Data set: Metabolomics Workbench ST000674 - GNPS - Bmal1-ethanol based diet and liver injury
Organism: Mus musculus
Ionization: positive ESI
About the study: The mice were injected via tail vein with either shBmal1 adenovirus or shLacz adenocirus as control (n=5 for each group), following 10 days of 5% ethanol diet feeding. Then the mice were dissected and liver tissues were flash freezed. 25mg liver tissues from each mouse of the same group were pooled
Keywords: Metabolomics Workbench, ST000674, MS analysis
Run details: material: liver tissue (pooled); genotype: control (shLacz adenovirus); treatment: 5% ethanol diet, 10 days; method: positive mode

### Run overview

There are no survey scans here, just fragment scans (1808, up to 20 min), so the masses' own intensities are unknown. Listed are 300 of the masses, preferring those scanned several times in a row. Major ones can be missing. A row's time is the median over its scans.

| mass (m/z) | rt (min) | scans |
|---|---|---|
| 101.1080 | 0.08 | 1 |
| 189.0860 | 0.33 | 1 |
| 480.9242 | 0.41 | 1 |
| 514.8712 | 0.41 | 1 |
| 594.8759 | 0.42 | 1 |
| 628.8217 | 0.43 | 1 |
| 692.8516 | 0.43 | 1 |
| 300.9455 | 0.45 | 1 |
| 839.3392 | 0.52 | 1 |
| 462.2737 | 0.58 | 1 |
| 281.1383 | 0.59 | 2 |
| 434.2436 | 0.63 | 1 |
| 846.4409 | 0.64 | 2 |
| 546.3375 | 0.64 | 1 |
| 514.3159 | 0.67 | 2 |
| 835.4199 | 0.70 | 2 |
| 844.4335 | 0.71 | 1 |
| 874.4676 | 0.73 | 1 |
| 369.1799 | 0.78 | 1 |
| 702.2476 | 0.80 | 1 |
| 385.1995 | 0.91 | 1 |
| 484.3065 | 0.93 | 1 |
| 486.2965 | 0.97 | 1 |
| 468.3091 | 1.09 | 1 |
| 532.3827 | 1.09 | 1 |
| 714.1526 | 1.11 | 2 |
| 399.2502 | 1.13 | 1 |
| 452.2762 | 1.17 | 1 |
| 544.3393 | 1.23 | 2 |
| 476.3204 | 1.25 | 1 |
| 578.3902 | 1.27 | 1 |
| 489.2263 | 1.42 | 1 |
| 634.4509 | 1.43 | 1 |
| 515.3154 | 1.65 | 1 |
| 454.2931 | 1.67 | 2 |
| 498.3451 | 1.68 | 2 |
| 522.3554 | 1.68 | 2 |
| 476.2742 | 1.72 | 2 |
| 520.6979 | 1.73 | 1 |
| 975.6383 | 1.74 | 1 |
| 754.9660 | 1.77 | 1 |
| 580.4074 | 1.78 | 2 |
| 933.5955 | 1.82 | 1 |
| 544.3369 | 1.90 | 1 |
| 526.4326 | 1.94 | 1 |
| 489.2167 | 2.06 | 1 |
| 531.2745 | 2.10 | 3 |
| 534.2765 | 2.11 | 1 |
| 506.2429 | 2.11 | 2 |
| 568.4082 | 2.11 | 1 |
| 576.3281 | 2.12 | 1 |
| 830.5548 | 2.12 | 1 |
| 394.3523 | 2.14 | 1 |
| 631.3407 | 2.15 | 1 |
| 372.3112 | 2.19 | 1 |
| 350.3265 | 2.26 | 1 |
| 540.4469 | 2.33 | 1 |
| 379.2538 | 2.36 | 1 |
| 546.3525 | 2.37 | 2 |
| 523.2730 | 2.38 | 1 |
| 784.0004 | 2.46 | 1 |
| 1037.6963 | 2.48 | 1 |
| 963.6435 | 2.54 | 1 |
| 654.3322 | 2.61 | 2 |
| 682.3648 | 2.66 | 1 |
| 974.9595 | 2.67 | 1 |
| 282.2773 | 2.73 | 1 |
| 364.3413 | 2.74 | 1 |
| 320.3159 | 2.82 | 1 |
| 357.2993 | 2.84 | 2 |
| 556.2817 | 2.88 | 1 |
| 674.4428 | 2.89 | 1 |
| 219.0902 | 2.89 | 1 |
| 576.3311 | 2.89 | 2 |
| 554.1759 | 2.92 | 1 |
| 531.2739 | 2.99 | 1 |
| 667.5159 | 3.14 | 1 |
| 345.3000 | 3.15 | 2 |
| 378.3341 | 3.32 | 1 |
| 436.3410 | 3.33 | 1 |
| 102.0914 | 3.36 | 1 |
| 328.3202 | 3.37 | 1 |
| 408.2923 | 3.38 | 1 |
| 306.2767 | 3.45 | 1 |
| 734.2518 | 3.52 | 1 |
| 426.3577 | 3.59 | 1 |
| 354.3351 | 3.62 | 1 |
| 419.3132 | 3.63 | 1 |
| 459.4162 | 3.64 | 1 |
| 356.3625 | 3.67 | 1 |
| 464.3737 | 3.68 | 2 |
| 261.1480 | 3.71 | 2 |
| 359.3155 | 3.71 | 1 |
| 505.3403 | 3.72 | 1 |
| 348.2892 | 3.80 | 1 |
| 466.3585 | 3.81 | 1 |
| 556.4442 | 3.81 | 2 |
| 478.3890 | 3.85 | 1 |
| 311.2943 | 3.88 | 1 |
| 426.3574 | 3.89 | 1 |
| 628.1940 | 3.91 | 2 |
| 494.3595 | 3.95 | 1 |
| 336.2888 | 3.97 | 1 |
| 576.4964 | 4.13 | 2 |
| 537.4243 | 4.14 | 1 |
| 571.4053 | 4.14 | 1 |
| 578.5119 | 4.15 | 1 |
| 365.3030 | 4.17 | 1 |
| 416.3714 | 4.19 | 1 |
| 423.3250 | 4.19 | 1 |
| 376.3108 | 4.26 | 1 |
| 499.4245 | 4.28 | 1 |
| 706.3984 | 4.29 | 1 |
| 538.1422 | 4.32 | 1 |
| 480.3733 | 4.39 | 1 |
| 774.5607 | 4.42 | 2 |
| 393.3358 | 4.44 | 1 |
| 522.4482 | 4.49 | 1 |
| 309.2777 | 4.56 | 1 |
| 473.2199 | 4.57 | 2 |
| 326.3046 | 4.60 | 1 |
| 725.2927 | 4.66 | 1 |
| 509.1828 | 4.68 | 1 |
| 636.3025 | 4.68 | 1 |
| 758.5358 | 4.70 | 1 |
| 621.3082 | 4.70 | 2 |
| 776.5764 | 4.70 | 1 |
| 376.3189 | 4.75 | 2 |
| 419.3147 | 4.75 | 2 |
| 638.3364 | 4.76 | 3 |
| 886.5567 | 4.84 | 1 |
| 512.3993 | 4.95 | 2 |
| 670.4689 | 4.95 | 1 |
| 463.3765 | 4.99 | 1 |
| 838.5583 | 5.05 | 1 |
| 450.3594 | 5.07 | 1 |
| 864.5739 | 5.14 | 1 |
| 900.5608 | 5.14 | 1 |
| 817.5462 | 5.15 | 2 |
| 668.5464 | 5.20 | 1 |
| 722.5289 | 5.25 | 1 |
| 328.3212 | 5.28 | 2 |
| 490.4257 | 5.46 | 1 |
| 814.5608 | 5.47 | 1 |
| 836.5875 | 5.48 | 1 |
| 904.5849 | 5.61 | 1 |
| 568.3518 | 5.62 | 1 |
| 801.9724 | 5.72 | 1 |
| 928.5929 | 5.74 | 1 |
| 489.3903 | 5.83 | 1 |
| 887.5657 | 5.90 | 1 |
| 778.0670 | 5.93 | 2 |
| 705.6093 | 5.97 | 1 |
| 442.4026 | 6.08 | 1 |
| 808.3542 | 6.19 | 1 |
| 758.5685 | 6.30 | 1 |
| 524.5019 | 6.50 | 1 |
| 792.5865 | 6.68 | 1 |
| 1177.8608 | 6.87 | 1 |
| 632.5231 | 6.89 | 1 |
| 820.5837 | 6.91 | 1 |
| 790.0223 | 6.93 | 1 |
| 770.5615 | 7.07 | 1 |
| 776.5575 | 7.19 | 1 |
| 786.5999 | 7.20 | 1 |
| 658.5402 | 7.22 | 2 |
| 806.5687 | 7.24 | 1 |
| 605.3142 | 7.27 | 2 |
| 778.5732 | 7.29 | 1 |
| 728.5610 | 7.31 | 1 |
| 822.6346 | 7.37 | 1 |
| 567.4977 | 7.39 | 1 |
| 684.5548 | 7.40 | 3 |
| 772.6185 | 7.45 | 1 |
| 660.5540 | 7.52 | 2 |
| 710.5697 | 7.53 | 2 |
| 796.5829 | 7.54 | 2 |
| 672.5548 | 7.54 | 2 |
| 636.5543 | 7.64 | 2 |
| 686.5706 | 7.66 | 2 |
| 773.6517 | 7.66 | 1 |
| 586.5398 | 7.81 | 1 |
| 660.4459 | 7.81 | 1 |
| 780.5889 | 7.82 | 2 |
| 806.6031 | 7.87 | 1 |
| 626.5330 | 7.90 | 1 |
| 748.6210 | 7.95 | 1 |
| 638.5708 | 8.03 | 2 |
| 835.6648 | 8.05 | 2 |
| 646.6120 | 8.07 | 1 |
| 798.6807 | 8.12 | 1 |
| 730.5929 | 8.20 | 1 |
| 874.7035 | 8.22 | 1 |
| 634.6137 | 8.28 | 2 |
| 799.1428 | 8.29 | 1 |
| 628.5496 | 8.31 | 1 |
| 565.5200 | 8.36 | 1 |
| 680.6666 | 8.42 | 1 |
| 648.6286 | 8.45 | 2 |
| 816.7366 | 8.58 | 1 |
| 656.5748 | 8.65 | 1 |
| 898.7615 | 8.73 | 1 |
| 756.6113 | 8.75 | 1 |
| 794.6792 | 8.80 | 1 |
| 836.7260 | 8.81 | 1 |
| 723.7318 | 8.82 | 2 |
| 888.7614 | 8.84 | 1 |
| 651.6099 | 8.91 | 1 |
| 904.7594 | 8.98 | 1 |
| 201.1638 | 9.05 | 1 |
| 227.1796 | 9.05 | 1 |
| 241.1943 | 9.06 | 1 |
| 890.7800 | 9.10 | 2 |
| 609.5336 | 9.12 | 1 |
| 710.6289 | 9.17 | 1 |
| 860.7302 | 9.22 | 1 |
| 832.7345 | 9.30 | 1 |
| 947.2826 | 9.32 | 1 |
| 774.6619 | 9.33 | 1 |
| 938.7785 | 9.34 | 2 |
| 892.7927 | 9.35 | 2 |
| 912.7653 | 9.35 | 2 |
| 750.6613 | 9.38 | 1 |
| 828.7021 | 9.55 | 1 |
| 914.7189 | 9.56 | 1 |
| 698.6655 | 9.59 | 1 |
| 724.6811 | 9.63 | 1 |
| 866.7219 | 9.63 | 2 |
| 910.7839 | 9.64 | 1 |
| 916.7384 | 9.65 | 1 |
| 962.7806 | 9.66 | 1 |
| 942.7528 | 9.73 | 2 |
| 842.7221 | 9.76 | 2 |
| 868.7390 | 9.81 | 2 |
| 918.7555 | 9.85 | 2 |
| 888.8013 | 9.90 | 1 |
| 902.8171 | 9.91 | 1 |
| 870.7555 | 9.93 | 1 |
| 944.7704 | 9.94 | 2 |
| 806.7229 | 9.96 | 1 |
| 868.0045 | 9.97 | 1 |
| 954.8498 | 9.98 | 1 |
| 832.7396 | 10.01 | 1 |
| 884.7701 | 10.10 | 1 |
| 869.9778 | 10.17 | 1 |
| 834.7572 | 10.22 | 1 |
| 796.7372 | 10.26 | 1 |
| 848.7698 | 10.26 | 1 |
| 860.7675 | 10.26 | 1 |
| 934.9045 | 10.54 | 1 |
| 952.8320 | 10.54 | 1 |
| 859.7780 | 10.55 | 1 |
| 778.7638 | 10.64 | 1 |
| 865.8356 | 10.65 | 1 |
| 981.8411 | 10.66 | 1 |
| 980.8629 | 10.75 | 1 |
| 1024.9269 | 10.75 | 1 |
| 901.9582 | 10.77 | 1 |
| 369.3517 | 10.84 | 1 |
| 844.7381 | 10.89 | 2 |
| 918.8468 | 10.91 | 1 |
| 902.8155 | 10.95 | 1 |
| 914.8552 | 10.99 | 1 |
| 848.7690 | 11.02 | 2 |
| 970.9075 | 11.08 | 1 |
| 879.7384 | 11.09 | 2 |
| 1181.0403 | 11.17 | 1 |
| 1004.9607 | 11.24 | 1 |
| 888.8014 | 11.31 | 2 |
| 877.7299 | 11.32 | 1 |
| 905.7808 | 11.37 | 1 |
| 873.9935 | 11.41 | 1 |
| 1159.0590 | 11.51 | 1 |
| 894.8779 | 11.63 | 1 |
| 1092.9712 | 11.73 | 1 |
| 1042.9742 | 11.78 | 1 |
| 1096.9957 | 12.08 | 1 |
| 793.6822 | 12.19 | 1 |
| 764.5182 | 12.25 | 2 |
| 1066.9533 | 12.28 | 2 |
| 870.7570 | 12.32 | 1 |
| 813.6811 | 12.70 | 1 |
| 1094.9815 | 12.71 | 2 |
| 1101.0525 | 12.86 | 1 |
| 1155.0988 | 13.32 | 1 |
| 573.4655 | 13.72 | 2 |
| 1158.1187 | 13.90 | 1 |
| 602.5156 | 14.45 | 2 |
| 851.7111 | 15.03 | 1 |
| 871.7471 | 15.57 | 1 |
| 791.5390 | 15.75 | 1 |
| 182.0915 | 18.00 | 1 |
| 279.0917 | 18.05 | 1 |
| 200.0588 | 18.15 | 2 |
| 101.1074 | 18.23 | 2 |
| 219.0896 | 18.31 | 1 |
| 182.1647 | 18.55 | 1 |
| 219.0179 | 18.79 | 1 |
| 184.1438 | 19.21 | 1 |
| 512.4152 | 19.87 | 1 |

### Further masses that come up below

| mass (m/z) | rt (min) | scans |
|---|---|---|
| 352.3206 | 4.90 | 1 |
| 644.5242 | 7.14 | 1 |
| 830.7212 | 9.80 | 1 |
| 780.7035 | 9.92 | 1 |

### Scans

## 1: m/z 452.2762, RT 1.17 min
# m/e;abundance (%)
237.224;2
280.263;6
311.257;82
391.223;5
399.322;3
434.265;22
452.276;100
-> Lipid: LPE 16:1 (C21H42NO7P, [M+H]+).
Peak assignments: 280.263 C18H34NO+; 311.257 C19H35O3+; 391.223 C19H36O6P+; 434.265 C21H41NO6P+; 452.276 C21H43NO7P+ precursor

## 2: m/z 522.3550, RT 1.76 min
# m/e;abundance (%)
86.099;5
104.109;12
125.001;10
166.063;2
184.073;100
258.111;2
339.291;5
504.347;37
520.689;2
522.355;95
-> LPC 18:1, C26H52NO7P, [M+H]+; lysophosphatidylcholine by its class-specific fragments.
Peak assignments: 125.001 C2H6O4P+; 184.073 C5H15NO4P+; 339.291 C21H39O3+; 504.347 C26H51NO6P+; 522.355 C26H53NO7P+ precursor

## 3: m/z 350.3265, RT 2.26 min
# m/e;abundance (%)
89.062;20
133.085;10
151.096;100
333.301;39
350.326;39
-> Tentatively 2-[2-(2-tridecoxyethoxy)ethoxy]ethanol, CCCCCCCCCCCCCOCCOCCOCCO or a related isomer (C19H40O4, [M+NH4]+). Estimated probability 0.51. Class: Organooxygen compounds.
Peak assignments: 151.096 C6H15O4+; 333.301 C19H41O4+; 350.326 C19H44NO4+ precursor

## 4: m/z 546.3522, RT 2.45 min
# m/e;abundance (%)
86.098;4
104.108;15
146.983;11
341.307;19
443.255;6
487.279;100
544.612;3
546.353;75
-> C26H54NO7P, seen as [M+Na]+: LPC 18:0. The spectrum gives chain length, not branching or attachment site. Compound class: lysophosphatidylcholine.
Peak assignments: 104.108 C5H14NO+; 146.983 C2H5NaO4P+; 341.307 C21H41O3+; 443.255 C21H41NaO6P+; 487.279 C23H45NaO7P+; 546.353 C26H54NNaO7P+ precursor

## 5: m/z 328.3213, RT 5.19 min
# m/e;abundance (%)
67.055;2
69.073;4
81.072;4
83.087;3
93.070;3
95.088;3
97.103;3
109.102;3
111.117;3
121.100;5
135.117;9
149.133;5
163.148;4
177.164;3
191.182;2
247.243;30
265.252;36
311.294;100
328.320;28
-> Probably FA 18:1 ethyl ester, C20H38O2, as [M+NH4]+. Estimated probability 0.72.
Peak assignments: 121.100 C9H13+; 135.117 C10H15+; 149.133 C11H17+; 163.148 C12H19+; 247.243 C18H31+; 265.252 C18H33O+; 311.294 C20H39O2+; 328.320 C20H42NO2+ precursor

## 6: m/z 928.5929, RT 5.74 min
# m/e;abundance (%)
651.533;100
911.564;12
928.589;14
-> Tentatively the lipid PI 40:6 (C49H83O13P, [M+NH4]+). Estimated probability 0.58.
Peak assignments: 911.564 C49H84O13P+; 928.589 C49H87NO13P+ precursor

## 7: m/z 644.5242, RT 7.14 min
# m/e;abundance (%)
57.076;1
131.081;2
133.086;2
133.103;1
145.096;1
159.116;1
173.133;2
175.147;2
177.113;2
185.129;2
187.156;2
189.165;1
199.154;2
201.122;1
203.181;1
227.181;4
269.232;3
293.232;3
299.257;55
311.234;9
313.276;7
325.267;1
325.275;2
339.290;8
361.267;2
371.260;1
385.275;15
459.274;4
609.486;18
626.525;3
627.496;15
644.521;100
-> Level 3: DG 15:0_22:6 | C40H66O5 | [M+NH4]+.
Peak assignments: 173.133 C13H17+; 227.181 C17H23+; 293.232 C15H33O5+; 299.257 C18H35O3+; 313.276 C19H37O3+; 339.290 C21H39O3+; 385.275 C25H37O3+; 609.486 C40H65O4+; 627.496 C40H67O5+; 644.521 C40H70NO5+ precursor

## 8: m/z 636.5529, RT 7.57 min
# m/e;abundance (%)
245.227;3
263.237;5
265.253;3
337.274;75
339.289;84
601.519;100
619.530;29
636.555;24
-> Lipid: DG 18:1_18:2 (C39H70O5, [M+NH4]+).
Peak assignments: 263.237 C18H31O+; 337.274 C21H37O3+; 339.289 C21H39O3+; 601.519 C39H69O4+; 619.530 C39H71O5+; 636.555 C39H74NO5+ precursor

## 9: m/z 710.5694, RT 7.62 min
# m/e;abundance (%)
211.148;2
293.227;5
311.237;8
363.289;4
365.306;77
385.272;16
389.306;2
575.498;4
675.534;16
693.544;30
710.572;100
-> DG 20:2_22:6, C45H72O5, [M+NH4]+; diacylglycerol by its class-specific fragments. Chain lengths come from the fragments; sn-positions and double-bond positions are open.
Peak assignments: 293.227 C22H29+; 311.237 C22H31O+; 363.289 C23H39O3+; 365.306 C23H41O3+; 675.534 C45H71O4+; 693.544 C45H73O5+; 710.572 C45H76NO5+ precursor

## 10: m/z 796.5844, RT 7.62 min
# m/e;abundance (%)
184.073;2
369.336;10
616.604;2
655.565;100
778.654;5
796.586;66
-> Level 3: PE 40:4 | C45H82NO8P | [M+H]+.
Peak assignments: 369.336 C23H45O3+; 655.565 C43H75O4+; 796.586 C45H83NO8P+ precursor

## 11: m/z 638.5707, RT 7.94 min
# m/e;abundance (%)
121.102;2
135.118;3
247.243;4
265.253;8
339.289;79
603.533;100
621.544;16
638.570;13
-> Lipid: DG 18:1_18:1 (C39H72O5, [M+NH4]+).
Peak assignments: 265.253 C18H33O+; 339.289 C21H39O3+; 603.533 C39H71O4+; 621.544 C39H73O5+; 638.570 C39H76NO5+ precursor

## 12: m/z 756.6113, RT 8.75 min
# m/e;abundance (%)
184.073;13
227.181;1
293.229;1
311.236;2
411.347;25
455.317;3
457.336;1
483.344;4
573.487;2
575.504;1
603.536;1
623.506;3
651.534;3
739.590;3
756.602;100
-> Level 3: TG 44:6 | C47H78O6 | [M+NH4]+.
Peak assignments: 293.229 C22H29+; 311.236 C22H31O+; 411.347 C25H47O4+; 455.317 C29H43O4+; 573.487 C37H65O4+; 623.506 C41H67O4+; 651.534 C43H71O4+; 739.590 C47H79O6+

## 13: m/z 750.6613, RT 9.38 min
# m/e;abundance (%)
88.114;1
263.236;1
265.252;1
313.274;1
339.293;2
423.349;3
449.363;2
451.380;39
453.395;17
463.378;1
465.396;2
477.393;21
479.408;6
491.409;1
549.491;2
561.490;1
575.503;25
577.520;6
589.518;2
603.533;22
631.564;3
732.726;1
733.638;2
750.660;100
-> Lipid: TG 43:2 (C46H84O6, [M+NH4]+).
Peak assignments: 423.349 C26H47O4+; 449.363 C28H49O4+; 451.380 C28H51O4+; 453.395 C28H53O4+; 465.396 C29H53O4+; 477.393 C30H53O4+; 479.408 C30H55O4+; 549.491 C35H65O4+; 575.503 C37H67O4+; 577.520 C37H69O4+; 589.518 C38H69O4+; 603.533 C39H71O4+; 631.564 C41H75O4+; 733.638 C46H85O6+; 750.660 C46H88NO6+ precursor

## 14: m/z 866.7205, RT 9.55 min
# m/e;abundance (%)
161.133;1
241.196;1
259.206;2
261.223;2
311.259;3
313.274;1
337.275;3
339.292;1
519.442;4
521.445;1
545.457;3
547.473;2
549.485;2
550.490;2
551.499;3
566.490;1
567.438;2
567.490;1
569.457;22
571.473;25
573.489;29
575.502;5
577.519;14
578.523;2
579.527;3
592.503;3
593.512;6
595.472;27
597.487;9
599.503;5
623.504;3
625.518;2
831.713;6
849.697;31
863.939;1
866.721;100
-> Level 3: TG 52:7 | C55H92O6 | [M+NH4]+.
Peak assignments: 241.196 C18H25+; 259.206 C18H27O+; 261.223 C18H29O+; 311.259 C19H35O3+; 313.274 C19H37O3+; 337.275 C21H37O3+; 519.442 C33H59O4+; 545.457 C35H61O4+; 547.473 C35H63O4+; 569.457 C37H61O4+; 571.473 C37H63O4+; 573.489 C37H65O4+; 575.502 C37H67O4+; 577.519 C37H69O4+; 593.512 C37H69O5+; 595.472 C39H63O4+; 597.487 C39H65O4+; 599.503 C39H67O4+; 623.504 C41H67O4+; 625.518 C41H69O4+; 831.713 C55H93NO4+•; 849.697 C55H93O6+; 866.721 C55H96NO6+ precursor

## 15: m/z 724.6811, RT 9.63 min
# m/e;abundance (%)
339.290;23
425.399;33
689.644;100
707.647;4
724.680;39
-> Level 3: DG 18:1_24:0 | C45H86O5 | [M+NH4]+.
Peak assignments: 339.290 C21H39O3+; 425.399 C27H53O3+; 689.644 C45H85O4+; 724.680 C45H90NO5+ precursor

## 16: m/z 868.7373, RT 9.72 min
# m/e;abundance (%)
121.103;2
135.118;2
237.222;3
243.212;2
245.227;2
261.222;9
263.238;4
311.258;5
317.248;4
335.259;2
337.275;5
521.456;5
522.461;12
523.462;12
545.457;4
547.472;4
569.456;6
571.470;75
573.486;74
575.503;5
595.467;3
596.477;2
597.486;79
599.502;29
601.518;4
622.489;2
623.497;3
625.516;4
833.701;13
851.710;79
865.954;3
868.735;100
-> Lipid: TG 52:6 (C55H94O6, [M+NH4]+).
Peak assignments: 261.222 C18H29O+; 263.238 C18H31O+; 311.258 C19H35O3+; 317.248 C21H33O2+; 337.275 C21H37O3+; 521.456 C33H61O4+; 545.457 C35H61O4+; 547.472 C35H63O4+; 569.456 C37H61O4+; 571.470 C37H63O4+; 573.486 C37H65O4+; 575.503 C37H67O4+; 597.486 C39H65O4+; 599.502 C39H67O4+; 601.518 C39H69O4+; 625.516 C41H69O4+; 833.701 C55H93O5+; 851.710 C55H95O6+; 868.735 C55H98NO6+ precursor

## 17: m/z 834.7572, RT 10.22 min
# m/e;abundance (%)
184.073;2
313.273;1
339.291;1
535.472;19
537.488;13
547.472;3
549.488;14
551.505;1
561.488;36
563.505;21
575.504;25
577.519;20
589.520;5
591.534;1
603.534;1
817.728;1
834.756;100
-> Lipid: TG 49:2 (C52H96O6, [M+NH4]+).
Peak assignments: 535.472 C34H63O4+; 537.488 C34H65O4+; 547.472 C35H63O4+; 549.488 C35H65O4+; 551.505 C35H67O4+; 561.488 C36H65O4+; 563.505 C36H67O4+; 575.504 C37H67O4+; 577.519 C37H69O4+; 589.520 C38H69O4+; 603.534 C39H71O4+; 834.756 C52H100NO6+ precursor

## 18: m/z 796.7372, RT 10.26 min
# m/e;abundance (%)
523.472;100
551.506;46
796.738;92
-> Level 3: TG 46:0 | C49H94O6 | [M+NH4]+.
Peak assignments: 523.472 C33H63O4+; 551.506 C35H67O4+; 796.738 C49H98NO6+ precursor

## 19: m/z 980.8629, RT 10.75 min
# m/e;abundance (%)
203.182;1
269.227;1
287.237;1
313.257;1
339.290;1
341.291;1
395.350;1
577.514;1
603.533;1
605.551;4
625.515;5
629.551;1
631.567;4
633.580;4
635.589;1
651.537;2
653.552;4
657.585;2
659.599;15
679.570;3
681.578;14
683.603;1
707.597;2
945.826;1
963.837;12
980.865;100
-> Lipid: TG 60:6 (C63H110O6, [M+NH4]+).
Peak assignments: 269.227 C20H29+; 287.237 C20H31O+; 339.290 C21H39O3+; 395.350 C25H47O3+; 603.533 C39H71O4+; 605.551 C39H73O4+; 629.551 C41H73O4+; 631.567 C41H75O4+; 633.580 C41H77O4+; 651.537 C43H71O4+; 653.552 C43H73O4+; 657.585 C43H77O4+; 659.599 C43H79O4+; 679.570 C45H75O4+; 683.603 C45H79O4+; 707.597 C47H79O4+; 945.826 C63H109O5+; 963.837 C63H111O6+; 980.865 C63H114NO6+ precursor

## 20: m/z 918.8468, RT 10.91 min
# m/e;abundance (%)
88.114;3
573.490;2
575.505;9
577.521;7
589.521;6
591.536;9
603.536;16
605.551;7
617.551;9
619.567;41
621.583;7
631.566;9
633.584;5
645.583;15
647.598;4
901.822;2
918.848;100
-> [M+NH4]+ of TG 55:2, C58H108O6 (rule-based lipid annotation).
Peak assignments: 575.505 C37H67O4+; 577.521 C37H69O4+; 589.521 C38H69O4+; 591.536 C38H71O4+; 603.536 C39H71O4+; 605.551 C39H73O4+; 617.551 C40H73O4+; 619.567 C40H75O4+; 621.583 C40H77O4+; 631.566 C41H75O4+; 633.584 C41H77O4+; 645.583 C42H77O4+; 647.598 C42H79O4+; 901.822 C58H109O6+; 918.848 C58H112NO6+ precursor

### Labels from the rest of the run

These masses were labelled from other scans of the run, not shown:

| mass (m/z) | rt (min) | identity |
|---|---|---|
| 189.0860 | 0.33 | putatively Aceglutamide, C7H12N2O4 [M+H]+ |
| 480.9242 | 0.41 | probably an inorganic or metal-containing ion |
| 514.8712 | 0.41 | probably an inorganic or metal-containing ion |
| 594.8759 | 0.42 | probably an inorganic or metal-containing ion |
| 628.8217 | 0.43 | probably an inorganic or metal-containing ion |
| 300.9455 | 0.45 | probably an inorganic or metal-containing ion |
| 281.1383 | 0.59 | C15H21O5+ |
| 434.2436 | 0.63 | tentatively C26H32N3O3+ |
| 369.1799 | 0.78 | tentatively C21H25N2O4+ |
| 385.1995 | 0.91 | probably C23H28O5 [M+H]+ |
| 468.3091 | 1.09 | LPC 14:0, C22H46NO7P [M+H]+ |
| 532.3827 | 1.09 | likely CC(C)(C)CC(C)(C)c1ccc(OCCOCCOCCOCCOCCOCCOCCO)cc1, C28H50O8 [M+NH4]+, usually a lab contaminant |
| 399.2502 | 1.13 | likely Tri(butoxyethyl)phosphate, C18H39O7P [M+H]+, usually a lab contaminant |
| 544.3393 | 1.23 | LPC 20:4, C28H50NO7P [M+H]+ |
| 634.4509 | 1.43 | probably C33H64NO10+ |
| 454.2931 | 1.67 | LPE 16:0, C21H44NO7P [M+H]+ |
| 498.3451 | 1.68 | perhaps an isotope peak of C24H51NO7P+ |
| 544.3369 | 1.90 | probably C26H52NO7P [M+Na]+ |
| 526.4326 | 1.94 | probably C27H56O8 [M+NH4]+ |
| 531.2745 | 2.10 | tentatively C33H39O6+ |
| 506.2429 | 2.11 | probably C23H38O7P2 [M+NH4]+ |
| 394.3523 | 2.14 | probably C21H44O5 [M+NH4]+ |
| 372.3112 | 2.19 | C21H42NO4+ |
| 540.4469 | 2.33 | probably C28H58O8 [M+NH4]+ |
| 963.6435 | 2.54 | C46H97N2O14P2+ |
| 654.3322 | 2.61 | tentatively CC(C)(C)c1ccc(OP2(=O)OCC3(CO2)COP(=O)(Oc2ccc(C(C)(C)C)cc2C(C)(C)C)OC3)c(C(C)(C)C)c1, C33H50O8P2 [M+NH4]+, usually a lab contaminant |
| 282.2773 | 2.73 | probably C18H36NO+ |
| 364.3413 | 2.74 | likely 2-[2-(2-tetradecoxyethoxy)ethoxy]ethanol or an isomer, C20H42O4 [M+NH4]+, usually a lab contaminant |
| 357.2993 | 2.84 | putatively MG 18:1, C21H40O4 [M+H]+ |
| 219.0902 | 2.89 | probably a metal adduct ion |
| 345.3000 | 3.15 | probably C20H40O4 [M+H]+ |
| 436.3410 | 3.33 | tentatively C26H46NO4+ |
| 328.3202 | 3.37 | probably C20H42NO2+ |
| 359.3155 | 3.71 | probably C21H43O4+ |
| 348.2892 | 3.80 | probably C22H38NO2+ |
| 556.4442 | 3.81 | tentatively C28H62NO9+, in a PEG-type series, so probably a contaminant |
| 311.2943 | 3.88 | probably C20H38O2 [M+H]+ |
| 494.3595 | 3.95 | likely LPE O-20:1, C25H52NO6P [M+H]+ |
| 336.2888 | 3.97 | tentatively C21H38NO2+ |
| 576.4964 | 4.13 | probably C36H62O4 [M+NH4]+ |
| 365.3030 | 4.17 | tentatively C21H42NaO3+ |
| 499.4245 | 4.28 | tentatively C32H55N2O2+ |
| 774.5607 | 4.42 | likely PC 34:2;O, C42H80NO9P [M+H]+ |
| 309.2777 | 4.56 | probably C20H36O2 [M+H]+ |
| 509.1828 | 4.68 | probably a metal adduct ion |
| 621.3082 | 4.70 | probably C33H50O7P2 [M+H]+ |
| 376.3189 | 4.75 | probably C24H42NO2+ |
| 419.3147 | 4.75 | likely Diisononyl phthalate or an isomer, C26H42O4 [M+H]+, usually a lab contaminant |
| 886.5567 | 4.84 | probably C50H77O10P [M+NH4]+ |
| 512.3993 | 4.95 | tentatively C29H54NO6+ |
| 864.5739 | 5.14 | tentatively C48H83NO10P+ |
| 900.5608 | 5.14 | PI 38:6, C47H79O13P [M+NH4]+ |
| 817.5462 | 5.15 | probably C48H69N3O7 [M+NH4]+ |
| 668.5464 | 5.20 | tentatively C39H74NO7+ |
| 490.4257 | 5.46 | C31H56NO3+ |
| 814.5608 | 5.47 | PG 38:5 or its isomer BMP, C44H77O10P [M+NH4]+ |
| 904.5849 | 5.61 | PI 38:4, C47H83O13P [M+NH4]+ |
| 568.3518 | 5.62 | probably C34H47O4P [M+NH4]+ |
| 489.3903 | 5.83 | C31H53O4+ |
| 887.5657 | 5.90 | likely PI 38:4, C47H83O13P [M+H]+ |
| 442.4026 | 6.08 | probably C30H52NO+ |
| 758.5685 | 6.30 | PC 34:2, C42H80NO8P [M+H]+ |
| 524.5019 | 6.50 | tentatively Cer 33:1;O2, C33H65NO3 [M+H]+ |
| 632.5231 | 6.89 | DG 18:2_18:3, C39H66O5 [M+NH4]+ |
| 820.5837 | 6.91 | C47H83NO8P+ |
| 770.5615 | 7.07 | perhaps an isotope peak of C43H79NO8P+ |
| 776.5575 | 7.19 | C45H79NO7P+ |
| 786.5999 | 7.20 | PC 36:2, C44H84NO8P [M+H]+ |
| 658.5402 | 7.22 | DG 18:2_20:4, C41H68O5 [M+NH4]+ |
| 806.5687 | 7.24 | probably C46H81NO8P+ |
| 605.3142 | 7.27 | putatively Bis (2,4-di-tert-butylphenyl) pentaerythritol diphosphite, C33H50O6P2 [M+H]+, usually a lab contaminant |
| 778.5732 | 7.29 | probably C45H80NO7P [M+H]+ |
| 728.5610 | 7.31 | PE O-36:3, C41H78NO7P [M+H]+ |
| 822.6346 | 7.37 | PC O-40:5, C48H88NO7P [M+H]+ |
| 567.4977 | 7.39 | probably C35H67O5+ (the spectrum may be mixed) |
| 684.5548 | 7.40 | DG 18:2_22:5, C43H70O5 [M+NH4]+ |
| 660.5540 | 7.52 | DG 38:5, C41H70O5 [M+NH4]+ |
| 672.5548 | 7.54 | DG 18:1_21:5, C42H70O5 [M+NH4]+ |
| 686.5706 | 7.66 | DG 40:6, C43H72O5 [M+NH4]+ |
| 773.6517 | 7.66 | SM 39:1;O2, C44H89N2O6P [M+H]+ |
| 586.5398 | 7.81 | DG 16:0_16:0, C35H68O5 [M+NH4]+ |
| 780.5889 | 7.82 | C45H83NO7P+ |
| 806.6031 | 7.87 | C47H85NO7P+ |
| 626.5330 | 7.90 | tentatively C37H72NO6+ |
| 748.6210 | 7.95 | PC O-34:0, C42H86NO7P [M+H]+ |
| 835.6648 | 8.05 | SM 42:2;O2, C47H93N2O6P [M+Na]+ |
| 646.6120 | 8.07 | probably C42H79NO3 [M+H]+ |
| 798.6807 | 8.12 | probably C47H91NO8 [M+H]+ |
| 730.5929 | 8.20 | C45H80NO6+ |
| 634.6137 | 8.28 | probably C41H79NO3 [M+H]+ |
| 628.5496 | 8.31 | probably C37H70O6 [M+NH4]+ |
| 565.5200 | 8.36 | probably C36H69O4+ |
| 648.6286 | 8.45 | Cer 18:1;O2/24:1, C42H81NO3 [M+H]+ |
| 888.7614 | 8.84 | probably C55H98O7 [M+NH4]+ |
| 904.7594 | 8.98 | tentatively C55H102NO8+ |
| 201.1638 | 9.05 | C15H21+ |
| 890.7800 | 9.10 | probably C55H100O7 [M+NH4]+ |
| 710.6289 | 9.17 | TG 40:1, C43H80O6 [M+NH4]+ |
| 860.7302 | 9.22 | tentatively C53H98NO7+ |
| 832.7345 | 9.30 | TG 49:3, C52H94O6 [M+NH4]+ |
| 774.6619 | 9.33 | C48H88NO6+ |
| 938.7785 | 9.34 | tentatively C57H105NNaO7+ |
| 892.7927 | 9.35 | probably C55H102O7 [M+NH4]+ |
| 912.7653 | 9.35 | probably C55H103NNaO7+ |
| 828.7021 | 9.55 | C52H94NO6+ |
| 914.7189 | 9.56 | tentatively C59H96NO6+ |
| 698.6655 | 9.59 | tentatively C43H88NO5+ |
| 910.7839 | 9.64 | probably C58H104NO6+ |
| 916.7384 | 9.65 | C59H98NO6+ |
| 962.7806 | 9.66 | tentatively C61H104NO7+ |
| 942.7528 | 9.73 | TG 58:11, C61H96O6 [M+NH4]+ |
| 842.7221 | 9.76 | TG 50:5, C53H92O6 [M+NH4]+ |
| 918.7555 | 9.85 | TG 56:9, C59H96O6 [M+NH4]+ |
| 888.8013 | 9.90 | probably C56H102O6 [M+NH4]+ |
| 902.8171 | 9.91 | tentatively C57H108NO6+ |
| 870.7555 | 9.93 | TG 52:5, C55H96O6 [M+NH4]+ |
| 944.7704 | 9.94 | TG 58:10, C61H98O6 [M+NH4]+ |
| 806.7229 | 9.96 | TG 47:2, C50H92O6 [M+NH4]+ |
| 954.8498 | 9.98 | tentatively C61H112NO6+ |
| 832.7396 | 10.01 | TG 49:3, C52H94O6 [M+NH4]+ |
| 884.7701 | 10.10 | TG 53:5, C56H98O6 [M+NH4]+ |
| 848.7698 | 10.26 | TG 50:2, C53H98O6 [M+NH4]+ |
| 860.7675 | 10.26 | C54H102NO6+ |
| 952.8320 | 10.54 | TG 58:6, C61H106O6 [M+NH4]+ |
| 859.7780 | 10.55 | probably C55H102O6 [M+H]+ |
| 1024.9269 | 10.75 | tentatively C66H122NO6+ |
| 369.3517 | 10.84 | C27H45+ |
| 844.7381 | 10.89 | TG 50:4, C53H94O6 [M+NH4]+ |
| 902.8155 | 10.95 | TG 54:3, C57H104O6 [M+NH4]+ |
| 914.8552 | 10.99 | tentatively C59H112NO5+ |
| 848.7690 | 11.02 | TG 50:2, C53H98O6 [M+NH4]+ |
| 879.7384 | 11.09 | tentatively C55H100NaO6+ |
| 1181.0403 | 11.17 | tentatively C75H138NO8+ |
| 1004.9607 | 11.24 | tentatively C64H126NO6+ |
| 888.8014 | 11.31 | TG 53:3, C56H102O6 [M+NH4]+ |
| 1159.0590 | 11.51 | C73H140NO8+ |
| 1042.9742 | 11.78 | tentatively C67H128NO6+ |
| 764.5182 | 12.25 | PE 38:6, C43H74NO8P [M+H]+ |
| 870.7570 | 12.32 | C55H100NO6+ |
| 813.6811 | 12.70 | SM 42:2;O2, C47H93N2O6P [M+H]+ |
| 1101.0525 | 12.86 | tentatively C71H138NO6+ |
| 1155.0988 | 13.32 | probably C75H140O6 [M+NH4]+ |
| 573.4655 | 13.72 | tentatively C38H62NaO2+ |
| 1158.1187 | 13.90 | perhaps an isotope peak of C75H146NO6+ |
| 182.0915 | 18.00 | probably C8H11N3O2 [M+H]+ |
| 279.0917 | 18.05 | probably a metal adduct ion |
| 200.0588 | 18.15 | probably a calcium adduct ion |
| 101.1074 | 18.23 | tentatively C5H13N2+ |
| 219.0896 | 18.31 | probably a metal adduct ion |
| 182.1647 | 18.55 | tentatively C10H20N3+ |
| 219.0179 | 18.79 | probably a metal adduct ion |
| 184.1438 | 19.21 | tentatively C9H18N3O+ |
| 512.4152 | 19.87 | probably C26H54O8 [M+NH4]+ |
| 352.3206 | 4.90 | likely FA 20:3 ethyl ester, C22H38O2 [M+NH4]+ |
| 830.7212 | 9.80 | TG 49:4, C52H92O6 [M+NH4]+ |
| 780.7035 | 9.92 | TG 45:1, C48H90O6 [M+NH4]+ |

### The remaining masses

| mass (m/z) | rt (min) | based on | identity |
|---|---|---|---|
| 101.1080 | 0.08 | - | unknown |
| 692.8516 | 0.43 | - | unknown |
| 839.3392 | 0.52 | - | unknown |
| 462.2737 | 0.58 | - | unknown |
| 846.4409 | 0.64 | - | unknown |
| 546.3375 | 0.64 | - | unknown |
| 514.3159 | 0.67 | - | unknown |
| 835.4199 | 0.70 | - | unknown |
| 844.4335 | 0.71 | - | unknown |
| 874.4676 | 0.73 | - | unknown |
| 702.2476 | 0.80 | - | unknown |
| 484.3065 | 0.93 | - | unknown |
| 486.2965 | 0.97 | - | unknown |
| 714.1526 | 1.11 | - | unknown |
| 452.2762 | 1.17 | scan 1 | LPE 16:1, C21H42NO7P [M+H]+ |
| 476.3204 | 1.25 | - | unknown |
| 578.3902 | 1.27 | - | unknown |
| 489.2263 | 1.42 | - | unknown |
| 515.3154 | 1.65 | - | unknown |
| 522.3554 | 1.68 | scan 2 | LPC 18:1, C26H52NO7P [M+H]+ |
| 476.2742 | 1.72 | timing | probably [M+Na]+ of the molecule that gives 454.2931 (LPE 16:0) |
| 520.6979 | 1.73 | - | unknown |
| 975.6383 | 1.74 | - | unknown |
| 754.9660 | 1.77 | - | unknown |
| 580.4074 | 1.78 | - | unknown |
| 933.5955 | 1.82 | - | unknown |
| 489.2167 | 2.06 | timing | probably [M+H]+ of the molecule that gives 506.2429 (C23H38O7P2) |
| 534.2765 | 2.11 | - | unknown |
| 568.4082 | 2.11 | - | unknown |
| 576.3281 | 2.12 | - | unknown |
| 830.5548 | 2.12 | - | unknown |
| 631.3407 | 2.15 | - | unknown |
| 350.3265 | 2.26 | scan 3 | tentatively 2-[2-(2-tridecoxyethoxy)ethoxy]ethanol or an isomer, C19H40O4 [M+NH4]+, usually a lab contaminant |
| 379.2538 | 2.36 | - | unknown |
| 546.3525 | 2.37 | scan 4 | putatively LPC 18:0, C26H54NO7P [M+Na]+ |
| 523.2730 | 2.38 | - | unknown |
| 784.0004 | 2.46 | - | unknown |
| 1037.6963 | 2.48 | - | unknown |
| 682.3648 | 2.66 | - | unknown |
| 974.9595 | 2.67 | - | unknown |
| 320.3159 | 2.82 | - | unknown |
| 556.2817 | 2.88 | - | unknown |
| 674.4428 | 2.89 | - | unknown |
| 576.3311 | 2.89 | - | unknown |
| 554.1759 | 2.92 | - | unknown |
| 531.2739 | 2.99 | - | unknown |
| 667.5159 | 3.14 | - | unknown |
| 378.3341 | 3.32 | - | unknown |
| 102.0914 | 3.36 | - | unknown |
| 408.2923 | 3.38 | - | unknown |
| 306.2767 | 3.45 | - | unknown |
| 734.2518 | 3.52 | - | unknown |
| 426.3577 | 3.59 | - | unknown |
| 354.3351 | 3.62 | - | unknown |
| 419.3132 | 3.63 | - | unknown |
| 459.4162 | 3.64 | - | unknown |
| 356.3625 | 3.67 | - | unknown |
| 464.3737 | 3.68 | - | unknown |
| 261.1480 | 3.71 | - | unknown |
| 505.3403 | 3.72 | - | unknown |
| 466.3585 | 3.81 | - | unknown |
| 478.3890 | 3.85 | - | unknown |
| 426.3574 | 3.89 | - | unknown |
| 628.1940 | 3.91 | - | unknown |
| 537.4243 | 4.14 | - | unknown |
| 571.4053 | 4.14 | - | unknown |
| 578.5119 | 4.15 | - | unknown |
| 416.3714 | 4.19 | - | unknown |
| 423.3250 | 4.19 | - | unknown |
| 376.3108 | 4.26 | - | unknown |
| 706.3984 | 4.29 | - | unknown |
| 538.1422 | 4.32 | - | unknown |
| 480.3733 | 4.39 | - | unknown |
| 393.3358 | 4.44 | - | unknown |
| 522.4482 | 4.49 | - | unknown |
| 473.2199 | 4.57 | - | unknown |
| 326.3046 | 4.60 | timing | probably [M+NH4]+ of the molecule that gives 309.2777 (C20H36O2) |
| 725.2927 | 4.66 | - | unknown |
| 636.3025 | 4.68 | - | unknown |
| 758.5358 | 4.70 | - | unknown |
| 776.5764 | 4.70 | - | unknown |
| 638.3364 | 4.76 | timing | probably [M+NH4]+ of the molecule that gives 621.3082 (C33H50O7P2) |
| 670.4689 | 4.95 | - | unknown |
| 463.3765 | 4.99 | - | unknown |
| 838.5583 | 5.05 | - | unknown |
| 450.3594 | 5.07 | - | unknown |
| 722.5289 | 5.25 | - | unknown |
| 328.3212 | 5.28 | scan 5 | likely FA 18:1 ethyl ester, C20H38O2 [M+NH4]+ |
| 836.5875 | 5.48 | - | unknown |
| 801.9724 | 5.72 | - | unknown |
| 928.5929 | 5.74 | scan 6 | tentatively PI 40:6, C49H83O13P [M+NH4]+ |
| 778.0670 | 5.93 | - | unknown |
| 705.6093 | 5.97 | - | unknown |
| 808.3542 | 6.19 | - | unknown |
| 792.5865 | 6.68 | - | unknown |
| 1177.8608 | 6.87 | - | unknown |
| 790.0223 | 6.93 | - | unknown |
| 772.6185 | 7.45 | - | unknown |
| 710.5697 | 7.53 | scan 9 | DG 20:2_22:6, C45H72O5 [M+NH4]+ |
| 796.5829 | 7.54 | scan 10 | PE 40:4, C45H82NO8P [M+H]+ |
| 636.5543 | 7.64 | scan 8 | DG 18:1_18:2, C39H70O5 [M+NH4]+ |
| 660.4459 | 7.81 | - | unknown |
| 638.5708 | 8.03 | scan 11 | DG 18:1_18:1, C39H72O5 [M+NH4]+ |
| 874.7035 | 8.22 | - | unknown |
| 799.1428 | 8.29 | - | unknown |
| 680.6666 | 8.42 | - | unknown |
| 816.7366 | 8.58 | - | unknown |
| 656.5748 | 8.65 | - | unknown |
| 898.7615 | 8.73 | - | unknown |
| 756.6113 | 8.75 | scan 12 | TG 44:6, C47H78O6 [M+NH4]+ |
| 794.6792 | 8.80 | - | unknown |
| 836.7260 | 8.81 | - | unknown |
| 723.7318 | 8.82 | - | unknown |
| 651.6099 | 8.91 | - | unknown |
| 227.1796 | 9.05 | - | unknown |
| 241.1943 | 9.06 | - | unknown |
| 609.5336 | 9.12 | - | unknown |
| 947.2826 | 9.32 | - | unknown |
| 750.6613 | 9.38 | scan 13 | TG 43:2, C46H84O6 [M+NH4]+ |
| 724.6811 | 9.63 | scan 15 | DG 18:1_24:0, C45H86O5 [M+NH4]+ |
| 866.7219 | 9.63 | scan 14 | TG 52:7, C55H92O6 [M+NH4]+ |
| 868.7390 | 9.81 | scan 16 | TG 52:6, C55H94O6 [M+NH4]+ |
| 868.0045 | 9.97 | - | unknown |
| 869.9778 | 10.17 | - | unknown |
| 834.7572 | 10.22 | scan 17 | TG 49:2, C52H96O6 [M+NH4]+ |
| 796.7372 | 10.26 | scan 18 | TG 46:0, C49H94O6 [M+NH4]+ |
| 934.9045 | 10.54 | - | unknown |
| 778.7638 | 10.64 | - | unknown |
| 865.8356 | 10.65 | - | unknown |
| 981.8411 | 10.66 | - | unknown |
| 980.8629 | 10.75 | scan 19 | TG 60:6, C63H110O6 [M+NH4]+ |
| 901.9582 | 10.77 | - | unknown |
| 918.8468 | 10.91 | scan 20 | TG 55:2, C58H108O6 [M+NH4]+ |
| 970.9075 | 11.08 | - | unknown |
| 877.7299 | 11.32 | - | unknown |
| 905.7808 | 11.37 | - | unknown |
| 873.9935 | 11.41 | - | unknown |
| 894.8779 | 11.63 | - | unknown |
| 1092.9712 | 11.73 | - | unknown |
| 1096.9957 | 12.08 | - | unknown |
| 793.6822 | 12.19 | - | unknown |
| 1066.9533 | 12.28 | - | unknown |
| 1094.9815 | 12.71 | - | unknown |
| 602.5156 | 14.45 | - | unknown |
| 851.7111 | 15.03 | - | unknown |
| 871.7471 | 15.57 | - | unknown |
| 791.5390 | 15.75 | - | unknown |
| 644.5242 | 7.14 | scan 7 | DG 15:0_22:6, C40H66O5 [M+NH4]+ |

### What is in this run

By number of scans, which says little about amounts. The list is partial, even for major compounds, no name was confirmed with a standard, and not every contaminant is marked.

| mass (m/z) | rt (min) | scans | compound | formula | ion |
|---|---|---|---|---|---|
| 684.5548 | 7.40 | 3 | DG 18:2_22:5 | C43H70O5 | [M+NH4]+ |
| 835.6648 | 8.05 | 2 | SM 42:2;O2 | C47H93N2O6P | [M+Na]+ |
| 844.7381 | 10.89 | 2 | TG 50:4 | C53H94O6 | [M+NH4]+ |
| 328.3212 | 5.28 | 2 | likely FA 18:1 ethyl ester | C20H38O2 | [M+NH4]+ |
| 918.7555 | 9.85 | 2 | TG 56:9 | C59H96O6 | [M+NH4]+ |
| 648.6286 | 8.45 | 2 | Cer 18:1;O2/24:1 | C42H81NO3 | [M+H]+ |
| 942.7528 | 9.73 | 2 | TG 58:11 | C61H96O6 | [M+NH4]+ |
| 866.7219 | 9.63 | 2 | TG 52:7 | C55H92O6 | [M+NH4]+ |
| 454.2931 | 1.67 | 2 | LPE 16:0 | C21H44NO7P | [M+H]+ |
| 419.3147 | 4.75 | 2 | likely Diisononyl phthalate or an isomer, usually a lab contaminant | C26H42O4 | [M+H]+ |
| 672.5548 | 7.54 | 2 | DG 18:1_21:5 | C42H70O5 | [M+NH4]+ |
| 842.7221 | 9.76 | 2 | TG 50:5 | C53H92O6 | [M+NH4]+ |
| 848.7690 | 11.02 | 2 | TG 50:2 | C53H98O6 | [M+NH4]+ |
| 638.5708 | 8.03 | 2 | DG 18:1_18:1 | C39H72O5 | [M+NH4]+ |
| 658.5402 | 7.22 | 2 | DG 18:2_20:4 | C41H68O5 | [M+NH4]+ |
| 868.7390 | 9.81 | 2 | TG 52:6 | C55H94O6 | [M+NH4]+ |
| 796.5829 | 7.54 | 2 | PE 40:4 | C45H82NO8P | [M+H]+ |
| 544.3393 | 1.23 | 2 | LPC 20:4 | C28H50NO7P | [M+H]+ |
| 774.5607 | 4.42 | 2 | likely PC 34:2;O | C42H80NO9P | [M+H]+ |
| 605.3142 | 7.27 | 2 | putatively Bis (2,4-di-tert-butylphenyl) pentaerythritol diphosphite, usually a lab contaminant | C33H50O6P2 | [M+H]+ |
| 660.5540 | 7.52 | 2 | DG 38:5 | C41H70O5 | [M+NH4]+ |
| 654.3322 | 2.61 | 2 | tentatively CC(C)(C)c1ccc(OP2(=O)OCC3(CO2)COP(=O)(Oc2ccc(C(C)(C)C)cc2C(C)(C)C)OC3)c(C(C)(C)C)c1, usually a lab contaminant | C33H50O8P2 | [M+NH4]+ |
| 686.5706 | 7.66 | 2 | DG 40:6 | C43H72O5 | [M+NH4]+ |
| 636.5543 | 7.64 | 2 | DG 18:1_18:2 | C39H70O5 | [M+NH4]+ |
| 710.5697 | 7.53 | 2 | DG 20:2_22:6 | C45H72O5 | [M+NH4]+ |
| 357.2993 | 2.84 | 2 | putatively MG 18:1 | C21H40O4 | [M+H]+ |
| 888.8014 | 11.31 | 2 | TG 53:3 | C56H102O6 | [M+NH4]+ |
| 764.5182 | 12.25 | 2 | PE 38:6 | C43H74NO8P | [M+H]+ |
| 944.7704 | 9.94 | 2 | TG 58:10 | C61H98O6 | [M+NH4]+ |
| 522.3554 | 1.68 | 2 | LPC 18:1 | C26H52NO7P | [M+H]+ |
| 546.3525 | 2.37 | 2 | putatively LPC 18:0 | C26H54NO7P | [M+Na]+ |
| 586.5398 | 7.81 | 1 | DG 16:0_16:0 | C35H68O5 | [M+NH4]+ |
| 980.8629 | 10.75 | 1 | TG 60:6 | C63H110O6 | [M+NH4]+ |
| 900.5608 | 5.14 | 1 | PI 38:6 | C47H79O13P | [M+NH4]+ |
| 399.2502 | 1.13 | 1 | likely Tri(butoxyethyl)phosphate, usually a lab contaminant | C18H39O7P | [M+H]+ |
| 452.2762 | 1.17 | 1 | LPE 16:1 | C21H42NO7P | [M+H]+ |
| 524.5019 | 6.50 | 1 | tentatively Cer 33:1;O2 | C33H65NO3 | [M+H]+ |
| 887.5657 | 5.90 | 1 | likely PI 38:4 | C47H83O13P | [M+H]+ |
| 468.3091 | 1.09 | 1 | LPC 14:0 | C22H46NO7P | [M+H]+ |
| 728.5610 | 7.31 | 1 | PE O-36:3 | C41H78NO7P | [M+H]+ |
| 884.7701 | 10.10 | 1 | TG 53:5 | C56H98O6 | [M+NH4]+ |
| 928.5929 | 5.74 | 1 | tentatively PI 40:6 | C49H83O13P | [M+NH4]+ |
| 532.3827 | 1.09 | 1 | likely CC(C)(C)CC(C)(C)c1ccc(OCCOCCOCCOCCOCCOCCOCCO)cc1, usually a lab contaminant | C28H50O8 | [M+NH4]+ |
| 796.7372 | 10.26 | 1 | TG 46:0 | C49H94O6 | [M+NH4]+ |
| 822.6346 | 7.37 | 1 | PC O-40:5 | C48H88NO7P | [M+H]+ |
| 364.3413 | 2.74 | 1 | likely 2-[2-(2-tetradecoxyethoxy)ethoxy]ethanol or an isomer, usually a lab contaminant | C20H42O4 | [M+NH4]+ |
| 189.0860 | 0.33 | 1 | putatively Aceglutamide | C7H12N2O4 | [M+H]+ |
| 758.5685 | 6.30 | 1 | PC 34:2 | C42H80NO8P | [M+H]+ |
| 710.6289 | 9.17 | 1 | TG 40:1 | C43H80O6 | [M+NH4]+ |
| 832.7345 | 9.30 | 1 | TG 49:3 | C52H94O6 | [M+NH4]+ |
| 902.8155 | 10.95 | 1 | TG 54:3 | C57H104O6 | [M+NH4]+ |
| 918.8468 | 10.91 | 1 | TG 55:2 | C58H108O6 | [M+NH4]+ |
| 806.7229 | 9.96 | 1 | TG 47:2 | C50H92O6 | [M+NH4]+ |
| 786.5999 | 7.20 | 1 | PC 36:2 | C44H84NO8P | [M+H]+ |
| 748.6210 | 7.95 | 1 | PC O-34:0 | C42H86NO7P | [M+H]+ |
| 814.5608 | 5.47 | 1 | PG 38:5 or its isomer BMP | C44H77O10P | [M+NH4]+ |
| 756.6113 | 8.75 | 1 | TG 44:6 | C47H78O6 | [M+NH4]+ |
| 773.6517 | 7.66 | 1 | SM 39:1;O2 | C44H89N2O6P | [M+H]+ |
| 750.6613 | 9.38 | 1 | TG 43:2 | C46H84O6 | [M+NH4]+ |
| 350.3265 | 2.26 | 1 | tentatively 2-[2-(2-tridecoxyethoxy)ethoxy]ethanol or an isomer, usually a lab contaminant | C19H40O4 | [M+NH4]+ |
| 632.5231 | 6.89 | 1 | DG 18:2_18:3 | C39H66O5 | [M+NH4]+ |
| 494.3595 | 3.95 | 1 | likely LPE O-20:1 | C25H52NO6P | [M+H]+ |
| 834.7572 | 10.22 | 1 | TG 49:2 | C52H96O6 | [M+NH4]+ |
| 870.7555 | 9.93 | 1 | TG 52:5 | C55H96O6 | [M+NH4]+ |
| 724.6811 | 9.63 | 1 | DG 18:1_24:0 | C45H86O5 | [M+NH4]+ |
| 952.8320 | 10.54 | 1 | TG 58:6 | C61H106O6 | [M+NH4]+ |
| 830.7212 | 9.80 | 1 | TG 49:4 | C52H92O6 | [M+NH4]+ |
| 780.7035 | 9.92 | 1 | TG 45:1 | C48H90O6 | [M+NH4]+ |
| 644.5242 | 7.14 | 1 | DG 15:0_22:6 | C40H66O5 | [M+NH4]+ |
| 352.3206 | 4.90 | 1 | likely FA 20:3 ethyl ester | C22H38O2 | [M+NH4]+ |